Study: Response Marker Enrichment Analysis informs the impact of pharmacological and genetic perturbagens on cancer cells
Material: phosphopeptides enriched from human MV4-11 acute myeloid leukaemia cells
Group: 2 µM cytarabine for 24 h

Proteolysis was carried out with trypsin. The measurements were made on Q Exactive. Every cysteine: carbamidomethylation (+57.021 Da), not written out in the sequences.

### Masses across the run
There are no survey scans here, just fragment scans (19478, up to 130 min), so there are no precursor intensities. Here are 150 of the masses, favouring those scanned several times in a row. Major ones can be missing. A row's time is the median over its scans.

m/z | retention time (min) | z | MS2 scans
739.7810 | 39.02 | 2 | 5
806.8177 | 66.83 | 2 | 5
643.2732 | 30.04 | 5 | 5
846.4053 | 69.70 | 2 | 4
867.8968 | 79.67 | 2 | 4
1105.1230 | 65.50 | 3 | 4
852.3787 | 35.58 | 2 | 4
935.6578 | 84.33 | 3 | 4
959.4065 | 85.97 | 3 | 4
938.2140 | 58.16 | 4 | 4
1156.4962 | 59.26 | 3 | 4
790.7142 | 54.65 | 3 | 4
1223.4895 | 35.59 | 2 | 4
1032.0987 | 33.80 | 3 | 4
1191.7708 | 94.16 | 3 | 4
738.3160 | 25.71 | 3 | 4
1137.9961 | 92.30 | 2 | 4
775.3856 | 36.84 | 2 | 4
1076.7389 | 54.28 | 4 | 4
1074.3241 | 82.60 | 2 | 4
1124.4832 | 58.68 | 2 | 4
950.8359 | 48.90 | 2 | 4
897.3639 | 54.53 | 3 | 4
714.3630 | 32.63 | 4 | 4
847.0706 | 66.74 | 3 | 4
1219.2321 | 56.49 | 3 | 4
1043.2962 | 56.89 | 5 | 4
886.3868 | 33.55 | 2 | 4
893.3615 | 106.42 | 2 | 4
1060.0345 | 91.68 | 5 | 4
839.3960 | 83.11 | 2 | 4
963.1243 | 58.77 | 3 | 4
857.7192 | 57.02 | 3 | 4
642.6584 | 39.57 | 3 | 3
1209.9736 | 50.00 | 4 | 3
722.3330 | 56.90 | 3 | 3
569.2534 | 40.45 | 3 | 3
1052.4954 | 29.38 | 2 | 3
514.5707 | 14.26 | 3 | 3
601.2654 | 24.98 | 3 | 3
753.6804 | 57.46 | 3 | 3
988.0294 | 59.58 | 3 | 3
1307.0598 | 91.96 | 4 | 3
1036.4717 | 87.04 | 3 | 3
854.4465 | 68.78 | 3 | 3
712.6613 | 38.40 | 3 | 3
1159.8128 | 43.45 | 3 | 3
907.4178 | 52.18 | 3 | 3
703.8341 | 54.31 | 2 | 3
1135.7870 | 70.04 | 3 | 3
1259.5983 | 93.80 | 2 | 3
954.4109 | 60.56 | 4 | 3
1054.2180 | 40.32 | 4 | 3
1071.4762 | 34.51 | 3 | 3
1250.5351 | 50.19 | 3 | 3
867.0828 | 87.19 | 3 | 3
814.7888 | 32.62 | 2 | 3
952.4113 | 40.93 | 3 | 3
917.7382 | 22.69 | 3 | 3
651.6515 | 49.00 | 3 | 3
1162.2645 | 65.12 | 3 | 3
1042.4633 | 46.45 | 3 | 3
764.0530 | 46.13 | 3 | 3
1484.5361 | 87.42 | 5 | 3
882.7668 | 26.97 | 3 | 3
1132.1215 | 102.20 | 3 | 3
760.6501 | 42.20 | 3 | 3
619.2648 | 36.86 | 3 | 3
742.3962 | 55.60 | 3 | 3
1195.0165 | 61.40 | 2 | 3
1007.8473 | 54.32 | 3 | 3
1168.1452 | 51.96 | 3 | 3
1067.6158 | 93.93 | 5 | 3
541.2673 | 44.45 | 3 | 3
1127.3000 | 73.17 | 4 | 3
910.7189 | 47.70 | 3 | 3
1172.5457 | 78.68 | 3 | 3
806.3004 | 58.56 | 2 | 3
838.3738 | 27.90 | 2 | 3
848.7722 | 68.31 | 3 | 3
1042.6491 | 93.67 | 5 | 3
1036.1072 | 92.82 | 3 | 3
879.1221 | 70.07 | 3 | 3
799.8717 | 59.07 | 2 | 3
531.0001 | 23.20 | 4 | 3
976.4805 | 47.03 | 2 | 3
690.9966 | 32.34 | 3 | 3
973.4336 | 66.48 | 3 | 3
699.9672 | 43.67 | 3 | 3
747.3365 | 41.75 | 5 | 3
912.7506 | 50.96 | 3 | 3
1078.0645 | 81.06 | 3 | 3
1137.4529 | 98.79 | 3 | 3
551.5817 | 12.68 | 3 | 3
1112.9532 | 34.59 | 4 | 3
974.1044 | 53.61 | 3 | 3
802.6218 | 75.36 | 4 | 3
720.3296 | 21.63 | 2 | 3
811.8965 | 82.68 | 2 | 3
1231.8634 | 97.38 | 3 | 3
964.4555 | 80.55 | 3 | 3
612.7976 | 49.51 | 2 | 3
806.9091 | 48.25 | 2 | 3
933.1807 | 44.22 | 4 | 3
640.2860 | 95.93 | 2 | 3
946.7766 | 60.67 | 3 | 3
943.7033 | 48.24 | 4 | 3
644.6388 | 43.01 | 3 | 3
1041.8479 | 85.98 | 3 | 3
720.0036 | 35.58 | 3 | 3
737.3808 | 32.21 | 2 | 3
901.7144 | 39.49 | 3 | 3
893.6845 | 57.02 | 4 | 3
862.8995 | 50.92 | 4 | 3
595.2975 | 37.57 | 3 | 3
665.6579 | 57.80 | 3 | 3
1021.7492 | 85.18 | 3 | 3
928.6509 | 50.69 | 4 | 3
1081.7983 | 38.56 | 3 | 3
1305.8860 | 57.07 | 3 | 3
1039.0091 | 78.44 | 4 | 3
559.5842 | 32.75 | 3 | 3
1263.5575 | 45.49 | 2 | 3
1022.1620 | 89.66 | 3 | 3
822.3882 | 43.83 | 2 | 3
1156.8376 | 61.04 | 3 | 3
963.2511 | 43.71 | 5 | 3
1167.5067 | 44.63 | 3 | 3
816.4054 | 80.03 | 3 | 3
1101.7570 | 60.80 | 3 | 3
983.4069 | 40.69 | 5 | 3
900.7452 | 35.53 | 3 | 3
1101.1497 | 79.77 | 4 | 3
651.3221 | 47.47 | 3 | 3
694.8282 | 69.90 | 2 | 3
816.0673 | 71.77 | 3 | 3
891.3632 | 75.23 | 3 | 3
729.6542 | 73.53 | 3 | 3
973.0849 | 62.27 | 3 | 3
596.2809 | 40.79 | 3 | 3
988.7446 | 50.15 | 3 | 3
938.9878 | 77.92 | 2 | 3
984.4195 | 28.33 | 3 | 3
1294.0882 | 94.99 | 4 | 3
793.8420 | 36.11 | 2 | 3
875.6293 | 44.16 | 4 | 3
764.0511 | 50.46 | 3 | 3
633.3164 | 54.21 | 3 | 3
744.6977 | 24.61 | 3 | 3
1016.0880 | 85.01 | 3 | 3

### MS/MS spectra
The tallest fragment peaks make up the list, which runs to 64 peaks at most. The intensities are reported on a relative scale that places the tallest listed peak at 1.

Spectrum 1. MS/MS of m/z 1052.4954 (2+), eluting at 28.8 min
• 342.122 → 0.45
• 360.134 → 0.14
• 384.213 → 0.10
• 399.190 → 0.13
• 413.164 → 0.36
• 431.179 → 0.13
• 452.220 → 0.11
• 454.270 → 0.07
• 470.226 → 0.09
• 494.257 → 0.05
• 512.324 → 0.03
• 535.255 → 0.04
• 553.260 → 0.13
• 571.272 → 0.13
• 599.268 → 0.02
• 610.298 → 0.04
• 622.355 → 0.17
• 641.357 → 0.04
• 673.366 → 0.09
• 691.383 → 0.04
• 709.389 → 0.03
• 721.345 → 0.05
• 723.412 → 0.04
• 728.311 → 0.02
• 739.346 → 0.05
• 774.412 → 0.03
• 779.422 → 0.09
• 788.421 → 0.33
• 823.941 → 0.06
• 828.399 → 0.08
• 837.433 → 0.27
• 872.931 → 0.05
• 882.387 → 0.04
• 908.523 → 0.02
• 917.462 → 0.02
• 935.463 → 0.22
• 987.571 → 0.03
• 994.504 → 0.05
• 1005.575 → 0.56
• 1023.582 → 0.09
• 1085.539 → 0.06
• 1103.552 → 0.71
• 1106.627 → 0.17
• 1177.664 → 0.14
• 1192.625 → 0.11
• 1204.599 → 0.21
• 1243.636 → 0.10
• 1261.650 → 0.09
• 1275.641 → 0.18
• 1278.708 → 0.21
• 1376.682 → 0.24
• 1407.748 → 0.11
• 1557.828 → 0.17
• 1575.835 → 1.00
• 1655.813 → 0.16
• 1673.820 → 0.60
Call: [+42.0106]-SETAPAETATPAPVEKS[+79.9663]PAK
Conf.: 0.99
From: Histone H1.5 (H1-5, P16401)
Annotation: 610.298 = y5; 739.346 = y6; 935.463 = y8; 1103.552 = y10; 1204.599 = y11; 1275.641 = y12; 1376.682 = y13; 1673.820 = y16; 872.931 = y17++; 431.179 = b4; 599.268 = b6; 728.311 = b7; 512.324 = y5-H3PO4; 641.357 = y6-H3PO4; 908.523 = y9-H3PO4; 1005.575 = y10-H3PO4; 1085.539 = y10-H2O; 1106.627 = y11-H3PO4; 1177.664 = y12-H3PO4; 1278.708 = y13-H3PO4; 1407.748 = y14-H3PO4; 1575.835 = y16-H3PO4; 1655.813 = y16-H2O; 788.421 = y16-H3PO4++; 828.399 = y16-H2O++; 823.941 = y17-H3PO4++; 413.164 = b4-H2O; 882.387 = b9-H2O; 571.272 = a6; 399.190 = internal-ETAP; 454.270 = internal-PVEK; 470.226 = internal-PAETA; 622.355 = internal-PAPVEK

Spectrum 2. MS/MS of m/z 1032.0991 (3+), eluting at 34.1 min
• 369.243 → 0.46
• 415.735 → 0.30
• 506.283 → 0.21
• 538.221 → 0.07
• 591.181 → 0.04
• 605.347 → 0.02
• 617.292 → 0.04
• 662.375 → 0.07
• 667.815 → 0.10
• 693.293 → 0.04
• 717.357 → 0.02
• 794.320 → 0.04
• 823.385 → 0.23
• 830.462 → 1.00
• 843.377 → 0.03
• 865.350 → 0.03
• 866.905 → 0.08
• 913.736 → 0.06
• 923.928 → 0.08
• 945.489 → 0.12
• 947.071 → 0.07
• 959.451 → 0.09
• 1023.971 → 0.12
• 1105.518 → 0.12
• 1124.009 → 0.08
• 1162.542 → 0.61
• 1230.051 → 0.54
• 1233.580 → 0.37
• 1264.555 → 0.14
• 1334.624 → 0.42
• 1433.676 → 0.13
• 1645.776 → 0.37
Call: AGEPNS[+79.9663]PDAEEANSPDVTAGCDPAGVHPPR
Conf.: 0.99
From: RNA cytosine C(5)-methyltransferase NSUN2 (NSUN2, Q08J23)
Annotation: 506.283 = y4; 605.347 = y5; 662.375 = y6; 830.462 = y8; 415.735 = y8++; 945.489 = y9; 1105.518 = y10; 1162.542 = y11; 1233.580 = y12; 617.292 = y12++; 1334.624 = y13; 667.815 = y13++; 717.357 = y14++; 1645.776 = y16; 823.385 = y16++; 866.905 = y17++; 923.928 = y18++; 959.451 = y19++; 1023.971 = y20++; 1124.009 = y22++; 1230.051 = y24++; 1264.555 = y25-H3PO4++; 538.221 = b6-H3PO4; 591.181 = internal-PNS[+79.9663]PD

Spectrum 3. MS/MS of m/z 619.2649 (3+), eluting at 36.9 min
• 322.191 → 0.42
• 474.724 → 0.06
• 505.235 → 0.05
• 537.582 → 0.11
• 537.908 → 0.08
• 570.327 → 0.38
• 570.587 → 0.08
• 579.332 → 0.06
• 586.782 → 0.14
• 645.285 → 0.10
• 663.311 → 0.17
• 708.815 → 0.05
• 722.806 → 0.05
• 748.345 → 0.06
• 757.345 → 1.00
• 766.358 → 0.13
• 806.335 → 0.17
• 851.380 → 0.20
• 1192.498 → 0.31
Call: FPPEDFRHS[+79.9663]PEDFR
Conf.: 0.90
From: RNA-binding protein 12B (RBM12B, Q8IXT5)
Annotation: 322.191 = y2; 663.311 = y5; 806.335 = y12++; 586.782 = y9-H3PO4++; 708.815 = y11-H3PO4++; 757.345 = y12-H3PO4++; 505.235 = b8-NH3++

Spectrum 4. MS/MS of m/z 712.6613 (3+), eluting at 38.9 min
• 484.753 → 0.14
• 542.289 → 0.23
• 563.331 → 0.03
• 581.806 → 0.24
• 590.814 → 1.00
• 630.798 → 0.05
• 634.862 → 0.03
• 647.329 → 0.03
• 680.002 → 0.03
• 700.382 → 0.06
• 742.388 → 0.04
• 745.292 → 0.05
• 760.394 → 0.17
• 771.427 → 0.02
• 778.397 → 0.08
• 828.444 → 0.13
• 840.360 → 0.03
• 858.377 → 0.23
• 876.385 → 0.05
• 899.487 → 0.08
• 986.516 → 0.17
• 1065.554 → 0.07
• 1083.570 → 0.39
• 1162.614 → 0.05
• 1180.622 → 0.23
Call: T[+79.9663]PKDS[+79.9663]PGIPPSAGAHQLFR
Conf.: 0.98
From: Ribosomal protein S6 kinase alpha-1 (RPS6KA1, Q15418)
Annotation: 563.331 = y4; 700.382 = y5; 771.427 = y6; 828.444 = y7; 899.487 = y8; 986.516 = y9; 1083.570 = y10; 542.289 = y10++; 1180.622 = y11; 590.814 = y11++; 484.753 = y9-H2O++; 1065.554 = y10-H2O; 1162.614 = y11-H2O; 581.806 = y11-H2O++; 745.292 = b7-H3PO4; 858.377 = b8-H3PO4; 680.002 = parent-H3PO4+++

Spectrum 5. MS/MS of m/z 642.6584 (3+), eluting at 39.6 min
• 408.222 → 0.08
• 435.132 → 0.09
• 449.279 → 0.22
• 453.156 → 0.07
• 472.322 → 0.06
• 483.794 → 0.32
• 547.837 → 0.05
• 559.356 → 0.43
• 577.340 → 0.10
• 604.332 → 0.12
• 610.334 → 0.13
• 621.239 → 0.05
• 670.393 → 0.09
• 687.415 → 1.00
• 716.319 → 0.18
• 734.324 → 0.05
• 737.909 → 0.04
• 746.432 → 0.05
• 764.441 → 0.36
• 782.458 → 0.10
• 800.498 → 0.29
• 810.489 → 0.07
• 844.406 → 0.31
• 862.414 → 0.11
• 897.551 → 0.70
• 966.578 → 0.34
Call: ERS[+79.9663]PALKS[+79.9663]PLQSVVVR
Conf.: 0.99
From: Thyroid hormone receptor-associated protein 3 (THRAP3, Q9Y2W1)
Annotation: 472.322 = y4; 559.356 = y5; 687.415 = y6; 800.498 = y7; 897.551 = y8; 449.279 = y8++; 621.239 = b5; 734.324 = b6; 862.414 = b7; 670.393 = y6-NH3; 966.578 = y9-H3PO4; 483.794 = y9-H3PO4++; 547.837 = y10-H3PO4++; 716.319 = b6-H2O; 764.441 = b7-H3PO4; 844.406 = b7-H2O

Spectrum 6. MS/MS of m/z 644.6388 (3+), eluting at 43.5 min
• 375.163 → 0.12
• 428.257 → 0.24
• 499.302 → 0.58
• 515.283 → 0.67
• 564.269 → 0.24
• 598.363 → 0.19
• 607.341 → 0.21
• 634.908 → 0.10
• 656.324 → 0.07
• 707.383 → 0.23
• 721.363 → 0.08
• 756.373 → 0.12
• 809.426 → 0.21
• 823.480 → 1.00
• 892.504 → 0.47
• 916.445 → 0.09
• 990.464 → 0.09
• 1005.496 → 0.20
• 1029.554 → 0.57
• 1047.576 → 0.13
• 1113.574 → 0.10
Call: TDGFAEAIHS[+79.9663]PQVAGVPR
Conf.: 0.99
From: Nucleoprotein TPR (TPR, P12270)
Annotation: 428.257 = y4; 499.302 = y5; 598.363 = y6; 823.480 = y8; 990.464 = y9; 564.269 = y10++; 656.324 = y12++; 756.373 = y14++; 892.504 = y9-H3PO4; 1029.554 = y10-H3PO4; 515.283 = y10-H3PO4++; 607.341 = y12-H3PO4++; 707.383 = y14-H3PO4++; 809.426 = y16-H3PO4++

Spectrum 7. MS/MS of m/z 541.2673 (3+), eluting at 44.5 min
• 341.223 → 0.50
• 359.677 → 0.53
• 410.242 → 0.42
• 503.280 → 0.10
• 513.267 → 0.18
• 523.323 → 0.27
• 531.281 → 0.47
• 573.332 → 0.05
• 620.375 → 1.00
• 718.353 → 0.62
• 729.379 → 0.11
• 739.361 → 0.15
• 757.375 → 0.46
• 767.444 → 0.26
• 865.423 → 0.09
Call: SKESVPEFPLS[+79.9663]PPK
Conf.: 0.90
From: Stathmin (STMN1, P16949)
Annotation: 341.223 = y3; 718.353 = y6; 359.677 = y6++; 865.423 = y7; 531.281 = b5; 757.375 = b7; 410.242 = y4-H3PO4; 523.323 = y5-H3PO4; 620.375 = y6-H3PO4; 767.444 = y7-H3PO4; 513.267 = b5-H2O; 739.361 = b7-H2O; 503.280 = a5; 729.379 = a7

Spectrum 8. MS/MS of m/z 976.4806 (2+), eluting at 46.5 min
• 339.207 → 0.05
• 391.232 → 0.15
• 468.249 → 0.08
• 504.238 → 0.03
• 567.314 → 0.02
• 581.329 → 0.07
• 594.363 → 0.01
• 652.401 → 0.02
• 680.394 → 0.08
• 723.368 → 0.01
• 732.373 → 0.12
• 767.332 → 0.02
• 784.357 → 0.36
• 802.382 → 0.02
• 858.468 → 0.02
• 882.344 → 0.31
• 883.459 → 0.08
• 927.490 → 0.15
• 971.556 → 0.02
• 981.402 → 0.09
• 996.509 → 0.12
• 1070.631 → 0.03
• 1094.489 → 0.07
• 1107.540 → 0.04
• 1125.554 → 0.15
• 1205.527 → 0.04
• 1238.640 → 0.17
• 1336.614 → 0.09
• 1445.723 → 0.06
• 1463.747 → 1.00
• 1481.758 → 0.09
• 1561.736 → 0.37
Call: YKVPQLEIVPNS[+79.9663]AEER
Conf.: 0.90
From: Alpha-S1-casein (CSN1S1, P02662, Bos taurus), a common contaminant
Annotation: 504.238 = y4; 882.344 = y7; 981.402 = y8; 1094.489 = y9; 1336.614 = y11; 1561.736 = y13; 391.232 = b3; 858.468 = b7; 971.556 = b8; 1070.631 = b9; 784.357 = y7-H3PO4; 996.509 = y9-H3PO4; 1125.554 = y10-H3PO4; 1205.527 = y10-H2O; 1238.640 = y11-H3PO4; 1463.747 = y13-H3PO4; 732.373 = y13-H3PO4++; 927.490 = parent-H3PO4++; 468.249 = internal-PQLE; 581.329 = internal-PQLEI; 680.394 = internal-PQLEIV

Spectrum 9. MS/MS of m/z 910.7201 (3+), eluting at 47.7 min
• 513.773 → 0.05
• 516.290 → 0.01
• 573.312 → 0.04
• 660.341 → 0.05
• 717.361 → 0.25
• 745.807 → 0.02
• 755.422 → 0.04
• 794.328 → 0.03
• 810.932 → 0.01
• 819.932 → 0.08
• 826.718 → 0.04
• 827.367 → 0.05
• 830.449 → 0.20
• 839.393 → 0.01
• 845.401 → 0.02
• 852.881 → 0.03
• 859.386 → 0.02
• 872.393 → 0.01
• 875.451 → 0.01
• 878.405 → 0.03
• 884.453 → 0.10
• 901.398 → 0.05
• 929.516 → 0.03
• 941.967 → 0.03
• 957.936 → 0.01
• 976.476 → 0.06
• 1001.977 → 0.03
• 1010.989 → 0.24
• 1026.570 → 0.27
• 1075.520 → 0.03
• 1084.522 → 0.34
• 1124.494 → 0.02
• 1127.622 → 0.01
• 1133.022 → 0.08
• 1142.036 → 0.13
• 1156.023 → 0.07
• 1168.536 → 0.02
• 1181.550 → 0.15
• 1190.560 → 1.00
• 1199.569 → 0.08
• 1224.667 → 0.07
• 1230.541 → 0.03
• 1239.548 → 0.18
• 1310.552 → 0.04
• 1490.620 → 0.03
Call: GPPDFS[+79.9663]S[+79.9663]DEEREPTPVLGSGAAAAGR
Conf.: 0.99
From: Lamina-associated polypeptide 2, isoform alpha (TMPO, P42166)
Annotation: 516.290 = y6; 573.312 = y7; 660.341 = y8; 717.361 = y9; 830.449 = y10; 929.516 = y11; 1026.570 = y12; 1127.622 = y13; 1224.667 = y14; 755.422 = y16++; 819.932 = y17++; 884.453 = y18++; 941.967 = y19++; 810.932 = y17-H2O++; 875.451 = y18-H2O++; 976.476 = y20-H3PO4++; 1239.548 = y24-H3PO4++

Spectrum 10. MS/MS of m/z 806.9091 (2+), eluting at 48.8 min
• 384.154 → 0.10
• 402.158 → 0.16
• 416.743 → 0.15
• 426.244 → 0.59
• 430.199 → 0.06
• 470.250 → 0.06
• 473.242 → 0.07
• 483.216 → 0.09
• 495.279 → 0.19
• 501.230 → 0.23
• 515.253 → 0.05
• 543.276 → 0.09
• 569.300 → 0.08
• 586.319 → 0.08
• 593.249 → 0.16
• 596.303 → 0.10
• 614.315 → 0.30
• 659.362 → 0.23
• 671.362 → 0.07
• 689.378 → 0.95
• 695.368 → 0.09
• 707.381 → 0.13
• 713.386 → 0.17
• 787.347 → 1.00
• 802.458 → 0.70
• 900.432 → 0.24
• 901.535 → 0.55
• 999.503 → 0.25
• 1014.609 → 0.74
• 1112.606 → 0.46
Call: AGDSAVLVLPPS[+79.9663]PGPR
Conf.: 0.90
From: PDZ and LIM domain protein 2 (PDLIM2, Q96JY6)
Annotation: 426.244 = y4; 593.249 = y5; 787.347 = y7; 900.432 = y8; 999.503 = y9; 1112.606 = y10; 402.158 = b5; 501.230 = b6; 614.315 = b7; 713.386 = b8; 689.378 = y7-H3PO4; 802.458 = y8-H3PO4; 901.535 = y9-H3PO4; 1014.609 = y10-H3PO4; 384.154 = b5-H2O; 483.216 = b6-H2O; 596.303 = b7-H2O; 695.368 = b8-H2O; 586.319 = a7

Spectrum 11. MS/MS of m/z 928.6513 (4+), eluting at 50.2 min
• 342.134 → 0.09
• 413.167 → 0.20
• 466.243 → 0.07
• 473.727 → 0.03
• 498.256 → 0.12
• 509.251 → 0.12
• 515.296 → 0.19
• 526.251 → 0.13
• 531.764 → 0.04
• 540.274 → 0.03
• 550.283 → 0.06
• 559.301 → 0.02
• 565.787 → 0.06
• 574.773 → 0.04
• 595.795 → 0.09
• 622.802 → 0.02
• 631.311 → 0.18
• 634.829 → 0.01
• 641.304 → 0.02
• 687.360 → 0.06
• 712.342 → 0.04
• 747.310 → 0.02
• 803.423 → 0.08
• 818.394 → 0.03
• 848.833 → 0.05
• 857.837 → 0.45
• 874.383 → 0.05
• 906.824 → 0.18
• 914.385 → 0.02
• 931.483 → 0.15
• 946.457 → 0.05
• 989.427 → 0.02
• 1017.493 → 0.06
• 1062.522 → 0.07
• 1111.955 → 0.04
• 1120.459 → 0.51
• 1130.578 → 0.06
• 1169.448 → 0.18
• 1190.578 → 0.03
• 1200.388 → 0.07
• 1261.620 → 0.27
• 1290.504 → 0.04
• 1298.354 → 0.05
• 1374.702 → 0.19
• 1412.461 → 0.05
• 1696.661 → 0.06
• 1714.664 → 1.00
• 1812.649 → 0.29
Call: MLPHAPGVQMQAIPEDAIPEES[+79.9663]GDEDEDDPDKR
Conf.: 0.90
From: Histone deacetylase 1 (HDAC1, Q13547)
Annotation: 515.296 = y4; 874.383 = y7; 989.427 = y8; 1290.504 = y11; 1812.649 = y15; 906.824 = y15++; 1169.448 = y20++; 550.283 = b5; 803.423 = b8; 931.483 = b9; 466.243 = b9++; 1062.522 = b10; 531.764 = b10++; 1190.578 = b11; 595.795 = b11++; 1261.620 = b12; 631.311 = b12++; 1374.702 = b13; 1714.664 = y15-H3PO4; 857.837 = y15-H3PO4++; 914.385 = y16-H3PO4++; 1120.459 = y20-H3PO4++; 622.802 = b12-NH3++; 1696.661 = b31-NH3++; 413.167 = internal-PEDA; 526.251 = internal-PEDAI; 559.301 = internal-PHAPGV; 641.304 = internal-PGVQMQ

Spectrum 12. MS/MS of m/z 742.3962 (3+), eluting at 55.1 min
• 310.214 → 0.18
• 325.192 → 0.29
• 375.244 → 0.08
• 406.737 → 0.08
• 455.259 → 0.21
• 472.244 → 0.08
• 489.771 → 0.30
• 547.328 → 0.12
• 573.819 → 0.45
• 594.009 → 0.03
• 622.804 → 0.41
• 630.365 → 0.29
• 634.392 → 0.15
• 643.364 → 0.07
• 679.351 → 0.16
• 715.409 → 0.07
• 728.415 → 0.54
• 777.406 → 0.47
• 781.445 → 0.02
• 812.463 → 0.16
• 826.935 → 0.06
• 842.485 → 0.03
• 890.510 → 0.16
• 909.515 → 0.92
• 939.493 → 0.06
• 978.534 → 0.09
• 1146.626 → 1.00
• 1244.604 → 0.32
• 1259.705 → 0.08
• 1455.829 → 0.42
Call: TVFPGAVPVLPAS[+79.9663]PPPKDSLR
Conf.: 0.90
From: Epidermal growth factor receptor substrate 15-like 1 (EPS15L1, Q9UBC2)
Annotation: 715.409 = y6; 812.463 = y7; 406.737 = y7++; 909.515 = y8; 455.259 = y8++; 1244.604 = y11; 622.804 = y11++; 679.351 = y12++; 777.406 = y14++; 826.935 = y15++; 939.493 = y18++; 472.244 = y4-H2O; 978.534 = y9-H3PO4; 489.771 = y9-H3PO4++; 1146.626 = y11-H3PO4; 573.819 = y11-H3PO4++; 1259.705 = y12-H3PO4; 630.365 = y12-H3PO4++; 1455.829 = y14-H3PO4; 728.415 = y14-H3PO4++; 890.510 = y18-H3PO4++; 310.214 = internal-PVL

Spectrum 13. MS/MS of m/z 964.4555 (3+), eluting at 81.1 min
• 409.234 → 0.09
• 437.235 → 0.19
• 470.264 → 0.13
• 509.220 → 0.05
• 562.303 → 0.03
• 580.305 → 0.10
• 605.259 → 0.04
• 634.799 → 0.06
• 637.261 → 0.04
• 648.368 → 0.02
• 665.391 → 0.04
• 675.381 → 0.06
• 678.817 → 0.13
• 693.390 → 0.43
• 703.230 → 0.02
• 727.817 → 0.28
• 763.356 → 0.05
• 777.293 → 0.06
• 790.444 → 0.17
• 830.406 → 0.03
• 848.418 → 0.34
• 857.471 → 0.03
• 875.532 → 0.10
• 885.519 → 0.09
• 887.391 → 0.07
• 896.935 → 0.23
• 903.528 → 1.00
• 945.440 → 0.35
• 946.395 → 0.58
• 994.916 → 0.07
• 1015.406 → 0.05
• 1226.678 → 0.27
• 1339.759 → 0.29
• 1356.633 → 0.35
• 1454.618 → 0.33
Call: HLLTDLPLPPELPGGDLS[+79.9663]PPDS[+79.9663]PEPK
Conf.: 0.90
From: Cyclin-dependent kinase 12 (CDK12, Q9NYV4)
Annotation: 470.264 = y4; 637.261 = y5; 946.395 = y8; 994.916 = y18++; 580.305 = b5; 693.390 = b6; 790.444 = b7; 903.528 = b8; 1226.678 = b11; 1339.759 = b12; 848.418 = y8-H3PO4; 1015.406 = y9-H3PO4; 1454.618 = y14-H3PO4; 727.817 = y14-H3PO4++; 562.303 = b5-H2O; 675.381 = b6-H2O; 885.519 = b8-H2O; 875.532 = a8; 437.235 = internal-LPPE; 703.230 = internal-PPDS[+79.9663]PE

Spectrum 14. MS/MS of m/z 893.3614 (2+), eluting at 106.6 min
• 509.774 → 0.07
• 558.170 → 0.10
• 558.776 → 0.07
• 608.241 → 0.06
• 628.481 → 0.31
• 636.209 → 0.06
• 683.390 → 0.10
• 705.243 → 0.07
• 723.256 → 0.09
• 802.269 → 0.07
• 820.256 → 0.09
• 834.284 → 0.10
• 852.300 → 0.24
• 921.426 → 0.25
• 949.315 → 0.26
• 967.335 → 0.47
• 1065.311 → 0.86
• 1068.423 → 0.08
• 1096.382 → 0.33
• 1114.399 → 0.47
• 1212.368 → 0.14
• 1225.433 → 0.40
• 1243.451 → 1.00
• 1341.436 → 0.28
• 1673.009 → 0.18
Call: FFDS[+79.9663]EDEDFEILSL
Conf.: 0.90
From: Cysteine protease ATG4B (ATG4B, Q9Y4P1)
Annotation: 1065.311 = b8; 1212.368 = b9; 1341.436 = b10; 608.241 = b5-H3PO4; 723.256 = b6-H3PO4; 852.300 = b7-H3PO4; 967.335 = b8-H3PO4; 1114.399 = b9-H3PO4; 1243.451 = b10-H3PO4

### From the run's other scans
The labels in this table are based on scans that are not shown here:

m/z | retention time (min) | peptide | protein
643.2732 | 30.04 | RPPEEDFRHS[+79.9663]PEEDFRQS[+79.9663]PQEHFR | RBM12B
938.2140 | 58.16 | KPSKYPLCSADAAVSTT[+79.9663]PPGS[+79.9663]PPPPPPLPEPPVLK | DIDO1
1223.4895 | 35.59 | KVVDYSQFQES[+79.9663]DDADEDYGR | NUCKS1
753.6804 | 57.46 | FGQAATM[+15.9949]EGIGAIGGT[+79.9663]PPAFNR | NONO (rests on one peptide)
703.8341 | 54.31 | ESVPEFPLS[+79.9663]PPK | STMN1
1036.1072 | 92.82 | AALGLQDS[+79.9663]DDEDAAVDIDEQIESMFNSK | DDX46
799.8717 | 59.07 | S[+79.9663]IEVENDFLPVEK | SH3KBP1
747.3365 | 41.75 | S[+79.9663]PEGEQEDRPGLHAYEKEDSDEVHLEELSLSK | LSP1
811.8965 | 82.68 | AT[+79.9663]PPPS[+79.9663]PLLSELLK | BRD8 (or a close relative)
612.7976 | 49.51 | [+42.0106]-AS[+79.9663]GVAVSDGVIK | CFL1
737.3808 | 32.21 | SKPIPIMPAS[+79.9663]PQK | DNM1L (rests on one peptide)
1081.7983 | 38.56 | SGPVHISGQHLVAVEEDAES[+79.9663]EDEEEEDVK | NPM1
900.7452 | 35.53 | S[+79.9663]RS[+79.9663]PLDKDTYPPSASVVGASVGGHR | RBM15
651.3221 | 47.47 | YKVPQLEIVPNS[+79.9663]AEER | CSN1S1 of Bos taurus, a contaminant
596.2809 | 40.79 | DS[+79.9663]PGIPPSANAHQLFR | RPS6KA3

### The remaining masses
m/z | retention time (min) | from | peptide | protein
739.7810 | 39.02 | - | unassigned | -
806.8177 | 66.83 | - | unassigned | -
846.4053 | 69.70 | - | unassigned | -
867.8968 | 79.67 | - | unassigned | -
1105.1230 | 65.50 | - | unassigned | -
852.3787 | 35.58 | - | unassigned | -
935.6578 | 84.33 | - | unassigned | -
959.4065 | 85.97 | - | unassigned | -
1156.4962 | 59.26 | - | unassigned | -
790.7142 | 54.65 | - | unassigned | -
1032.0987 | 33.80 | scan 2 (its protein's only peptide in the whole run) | AGEPNS[+79.9663]PDAEEANSPDVTAGCDPAGVHPPR | NSUN2 (rests on one peptide)
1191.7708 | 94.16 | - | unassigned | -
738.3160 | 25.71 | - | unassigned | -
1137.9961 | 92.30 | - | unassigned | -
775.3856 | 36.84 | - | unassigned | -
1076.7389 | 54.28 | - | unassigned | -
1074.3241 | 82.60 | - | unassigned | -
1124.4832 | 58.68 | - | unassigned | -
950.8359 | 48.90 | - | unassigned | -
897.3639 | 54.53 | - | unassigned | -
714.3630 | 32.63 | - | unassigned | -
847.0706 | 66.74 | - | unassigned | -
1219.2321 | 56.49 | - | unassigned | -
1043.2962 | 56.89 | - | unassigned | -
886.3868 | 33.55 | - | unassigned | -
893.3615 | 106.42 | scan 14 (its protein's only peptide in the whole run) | FFDS[+79.9663]EDEDFEILSL | ATG4B (rests on one peptide)
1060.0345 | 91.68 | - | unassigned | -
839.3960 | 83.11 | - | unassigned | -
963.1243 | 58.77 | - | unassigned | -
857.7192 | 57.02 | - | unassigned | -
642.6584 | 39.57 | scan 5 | ERS[+79.9663]PALKS[+79.9663]PLQSVVVR | THRAP3
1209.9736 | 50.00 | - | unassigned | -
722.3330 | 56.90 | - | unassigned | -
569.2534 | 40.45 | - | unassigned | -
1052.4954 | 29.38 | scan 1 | [+42.0106]-SETAPAETATPAPVEKS[+79.9663]PAK | H1-5
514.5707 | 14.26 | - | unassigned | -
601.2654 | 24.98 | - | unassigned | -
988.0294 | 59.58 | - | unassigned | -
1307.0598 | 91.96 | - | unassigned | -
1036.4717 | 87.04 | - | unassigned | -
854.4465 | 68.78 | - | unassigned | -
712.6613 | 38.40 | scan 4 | T[+79.9663]PKDS[+79.9663]PGIPPSAGAHQLFR | RPS6KA1
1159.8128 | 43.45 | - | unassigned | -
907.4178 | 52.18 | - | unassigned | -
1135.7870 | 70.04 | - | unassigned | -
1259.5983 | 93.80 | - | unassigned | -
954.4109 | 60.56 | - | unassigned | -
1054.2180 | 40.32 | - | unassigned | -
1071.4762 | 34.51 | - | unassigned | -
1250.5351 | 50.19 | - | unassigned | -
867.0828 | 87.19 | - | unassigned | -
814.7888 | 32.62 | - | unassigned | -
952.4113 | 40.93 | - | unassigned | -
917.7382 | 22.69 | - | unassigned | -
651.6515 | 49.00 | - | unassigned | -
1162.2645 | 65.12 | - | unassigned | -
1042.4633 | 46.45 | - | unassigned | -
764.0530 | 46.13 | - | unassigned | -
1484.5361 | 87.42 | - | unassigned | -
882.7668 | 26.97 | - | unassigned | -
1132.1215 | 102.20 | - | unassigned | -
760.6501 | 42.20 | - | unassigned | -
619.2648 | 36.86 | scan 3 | FPPEDFRHS[+79.9663]PEDFR | RBM12B
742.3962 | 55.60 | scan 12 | TVFPGAVPVLPAS[+79.9663]PPPKDSLR | EPS15L1
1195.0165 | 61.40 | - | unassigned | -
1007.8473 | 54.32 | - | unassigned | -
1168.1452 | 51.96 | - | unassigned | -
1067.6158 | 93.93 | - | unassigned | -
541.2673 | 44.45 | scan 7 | SKESVPEFPLS[+79.9663]PPK | STMN1
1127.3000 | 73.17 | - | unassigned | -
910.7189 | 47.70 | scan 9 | GPPDFS[+79.9663]S[+79.9663]DEEREPTPVLGSGAAAAGR | TMPO
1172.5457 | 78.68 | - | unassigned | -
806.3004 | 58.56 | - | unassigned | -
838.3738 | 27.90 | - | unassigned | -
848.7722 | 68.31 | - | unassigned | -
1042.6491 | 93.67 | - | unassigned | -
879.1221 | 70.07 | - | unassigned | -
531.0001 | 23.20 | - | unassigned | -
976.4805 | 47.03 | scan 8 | YKVPQLEIVPNS[+79.9663]AEER | CSN1S1 of Bos taurus, a contaminant
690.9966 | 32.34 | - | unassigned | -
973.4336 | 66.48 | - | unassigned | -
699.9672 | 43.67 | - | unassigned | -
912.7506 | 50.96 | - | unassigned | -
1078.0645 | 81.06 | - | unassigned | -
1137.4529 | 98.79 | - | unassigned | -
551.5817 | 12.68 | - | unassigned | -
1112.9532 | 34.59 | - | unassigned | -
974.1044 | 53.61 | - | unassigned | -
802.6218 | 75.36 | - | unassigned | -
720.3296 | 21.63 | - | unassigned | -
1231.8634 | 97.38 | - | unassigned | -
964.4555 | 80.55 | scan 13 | HLLTDLPLPPELPGGDLS[+79.9663]PPDS[+79.9663]PEPK | CDK12
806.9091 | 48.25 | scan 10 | AGDSAVLVLPPS[+79.9663]PGPR | PDLIM2
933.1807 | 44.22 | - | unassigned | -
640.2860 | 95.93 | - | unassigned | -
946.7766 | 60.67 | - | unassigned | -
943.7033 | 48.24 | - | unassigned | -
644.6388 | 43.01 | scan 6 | TDGFAEAIHS[+79.9663]PQVAGVPR | TPR
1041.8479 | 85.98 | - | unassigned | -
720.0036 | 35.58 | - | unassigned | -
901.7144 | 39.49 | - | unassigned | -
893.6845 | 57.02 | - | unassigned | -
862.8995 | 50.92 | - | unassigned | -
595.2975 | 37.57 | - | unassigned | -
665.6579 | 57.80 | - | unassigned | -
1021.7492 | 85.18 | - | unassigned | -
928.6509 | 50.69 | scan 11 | MLPHAPGVQMQAIPEDAIPEES[+79.9663]GDEDEDDPDKR | HDAC1
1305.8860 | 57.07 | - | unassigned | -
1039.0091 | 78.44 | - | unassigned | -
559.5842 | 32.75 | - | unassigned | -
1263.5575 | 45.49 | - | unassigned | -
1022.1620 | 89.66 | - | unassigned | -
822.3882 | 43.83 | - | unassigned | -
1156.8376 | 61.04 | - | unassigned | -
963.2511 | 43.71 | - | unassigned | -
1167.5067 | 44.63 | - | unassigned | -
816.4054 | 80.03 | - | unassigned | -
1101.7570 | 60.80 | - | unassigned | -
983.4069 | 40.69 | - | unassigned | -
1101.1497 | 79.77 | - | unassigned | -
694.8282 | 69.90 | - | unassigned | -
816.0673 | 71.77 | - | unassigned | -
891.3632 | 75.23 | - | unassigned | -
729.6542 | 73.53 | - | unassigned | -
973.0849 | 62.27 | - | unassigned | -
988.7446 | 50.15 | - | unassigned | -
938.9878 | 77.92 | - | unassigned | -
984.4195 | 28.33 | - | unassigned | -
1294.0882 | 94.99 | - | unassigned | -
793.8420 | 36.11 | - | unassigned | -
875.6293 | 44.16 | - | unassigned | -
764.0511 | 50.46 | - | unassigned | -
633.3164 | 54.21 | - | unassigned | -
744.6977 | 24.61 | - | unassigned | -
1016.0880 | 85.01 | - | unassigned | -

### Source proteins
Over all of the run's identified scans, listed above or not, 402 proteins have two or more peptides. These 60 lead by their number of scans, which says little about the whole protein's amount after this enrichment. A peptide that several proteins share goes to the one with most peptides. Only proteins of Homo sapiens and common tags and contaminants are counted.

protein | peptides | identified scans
Nucleophosmin (NPM1, P06748) | 13 | 97
Serine/arginine repetitive matrix protein 2 (SRRM2, Q9UQ35) | 32 | 73
Eukaryotic translation initiation factor 4E-binding protein 1 (EIF4EBP1, Q13541) | 6 | 61
Transcription intermediary factor 1-beta (TRIM28, Q13263) | 12 | 55
Lymphocyte-specific protein 1 (LSP1, P33241) | 3 | 44
Prostaglandin E synthase 3 (PTGES3, Q15185) | 5 | 30
Heterogeneous nuclear ribonucleoprotein U (HNRNPU, Q00839) | 6 | 29
Histone deacetylase 1 (HDAC1, Q13547) | 4 | 27
Stathmin (STMN1, P16949) | 4 | 25
Retinoblastoma-associated protein (RB1, P06400) | 9 | 23
Protein LSM14 homolog A (LSM14A, Q8ND56) | 6 | 22
Eukaryotic translation initiation factor 2 subunit 2 (EIF2S2, P20042) | 2 | 22
Protein scribble homolog (SCRIB, Q14160) | 9 | 21
Large ribosomal subunit protein P2 (RPLP2, P05387) | 5 | 20
Serine/arginine repetitive matrix protein 1 (SRRM1, Q8IYB3) | 11 | 19
Bcl-2-associated transcription factor 1 (BCLAF1, Q9NYF8) | 7 | 19
Alpha-S1-casein (CSN1S1, P02662, Bos taurus), a common contaminant | 5 | 19
Poly(rC)-binding protein 1 (PCBP1, Q15365) | 4 | 18
Histone deacetylase 2 (HDAC2, Q92769) | 2 | 18
DNA topoisomerase 2-beta (TOP2B, Q02880) | 6 | 17
CapZ-interacting protein (RCSD1, Q6JBY9) | 8 | 16
Bridging integrator 2 (BIN2, Q9UBW5) | 8 | 16
ATP-dependent RNA helicase DDX42 (DDX42, Q86XP3) | 3 | 16
DNA replication licensing factor MCM2 (MCM2, P49736) | 4 | 15
Extended synaptotagmin-2 (ESYT2, A0FGR8) | 4 | 15
Rho guanine nucleotide exchange factor 2 (ARHGEF2, Q92974) | 4 | 15
WASH complex subunit 2A (WASHC2A, Q641Q2) | 10 | 14
Ribosomal protein S6 kinase alpha-1 (RPS6KA1, Q15418) | 4 | 14
SWI/SNF-related matrix-associated actin-dependent regulator of chromatin subfamily A member 5 (SMARCA5, O60264) | 3 | 14
Reticulon-4 (RTN4, Q9NQC3) | 3 | 14
Nucleoprotein TPR (TPR, P12270) | 5 | 13
Nuclear ubiquitous casein and cyclin-dependent kinase substrate 1 (NUCKS1, Q9H1E3) | 3 | 13
Poly(rC)-binding protein 2 (PCBP2, Q15366) | 3 | 13
Serine protease 1 (PRSS1, P00760, Bos taurus), a common contaminant | 3 | 13
Ras GTPase-activating protein-binding protein 1 (G3BP1, Q13283) | 2 | 13
La-related protein 1 (LARP1, Q6PKG0) | 7 | 12
Rho GTPase-activating protein 45 (ARHGAP45, Q92619) | 6 | 12
Zyxin (ZYX, Q15942) | 5 | 12
Lamina-associated polypeptide 2, isoform alpha (TMPO, P42166) | 3 | 12
Elongation factor 1-beta (EEF1B2, P24534) | 3 | 12
Microtubule-associated protein 4 (MAP4, P27816) | 6 | 11
Chromosome alignment-maintaining phosphoprotein 1 (CHAMP1, Q96JM3) | 4 | 11
DNA-directed RNA polymerase I subunit RPA34 (POLR1G, O15446) | 2 | 11
Probable ATP-dependent RNA helicase DDX46 (DDX46, Q7L014) | 2 | 11
Leucine-rich repeat and calponin homology domain-containing protein 4 (LRCH4, O75427) | 5 | 10
E3 ubiquitin-protein ligase HUWE1 (HUWE1, Q7Z6Z7) | 5 | 10
AT-rich interactive domain-containing protein 1A (ARID1A, O14497) | 4 | 10
Forkhead box protein K1 (FOXK1, P85037) | 4 | 10
ATP-binding cassette sub-family F member 1 (ABCF1, Q8NE71) | 4 | 10
Enhancer of mRNA-decapping protein 4 (EDC4, Q6P2E9) | 4 | 10
Leucine-rich repeat flightless-interacting protein 1 (LRRFIP1, Q32MZ4) | 4 | 10
Death-inducer obliterator 1 (DIDO1, Q9BTC0) | 4 | 10
Lysine-specific histone demethylase 1A (KDM1A, O60341) | 2 | 10
KH domain-containing, RNA-binding, signal transduction-associated protein 1 (KHDRBS1, Q07666) | 2 | 10
Palmitoyltransferase ZDHHC5 (ZDHHC5, Q9C0B5) | 7 | 9
Interferon regulatory factor 2-binding protein 2 (IRF2BP2, Q7Z5L9) | 5 | 9
Microtubule-associated protein 1S (MAP1S, Q66K74) | 5 | 9
BPTF-associated chromatin complex component 1 (BACC1, Q8IXM2) | 5 | 9
Thyroid hormone receptor-associated protein 3 (THRAP3, Q9Y2W1) | 4 | 9
Coiled-coil domain-containing protein 86 (CCDC86, Q9H6F5) | 4 | 9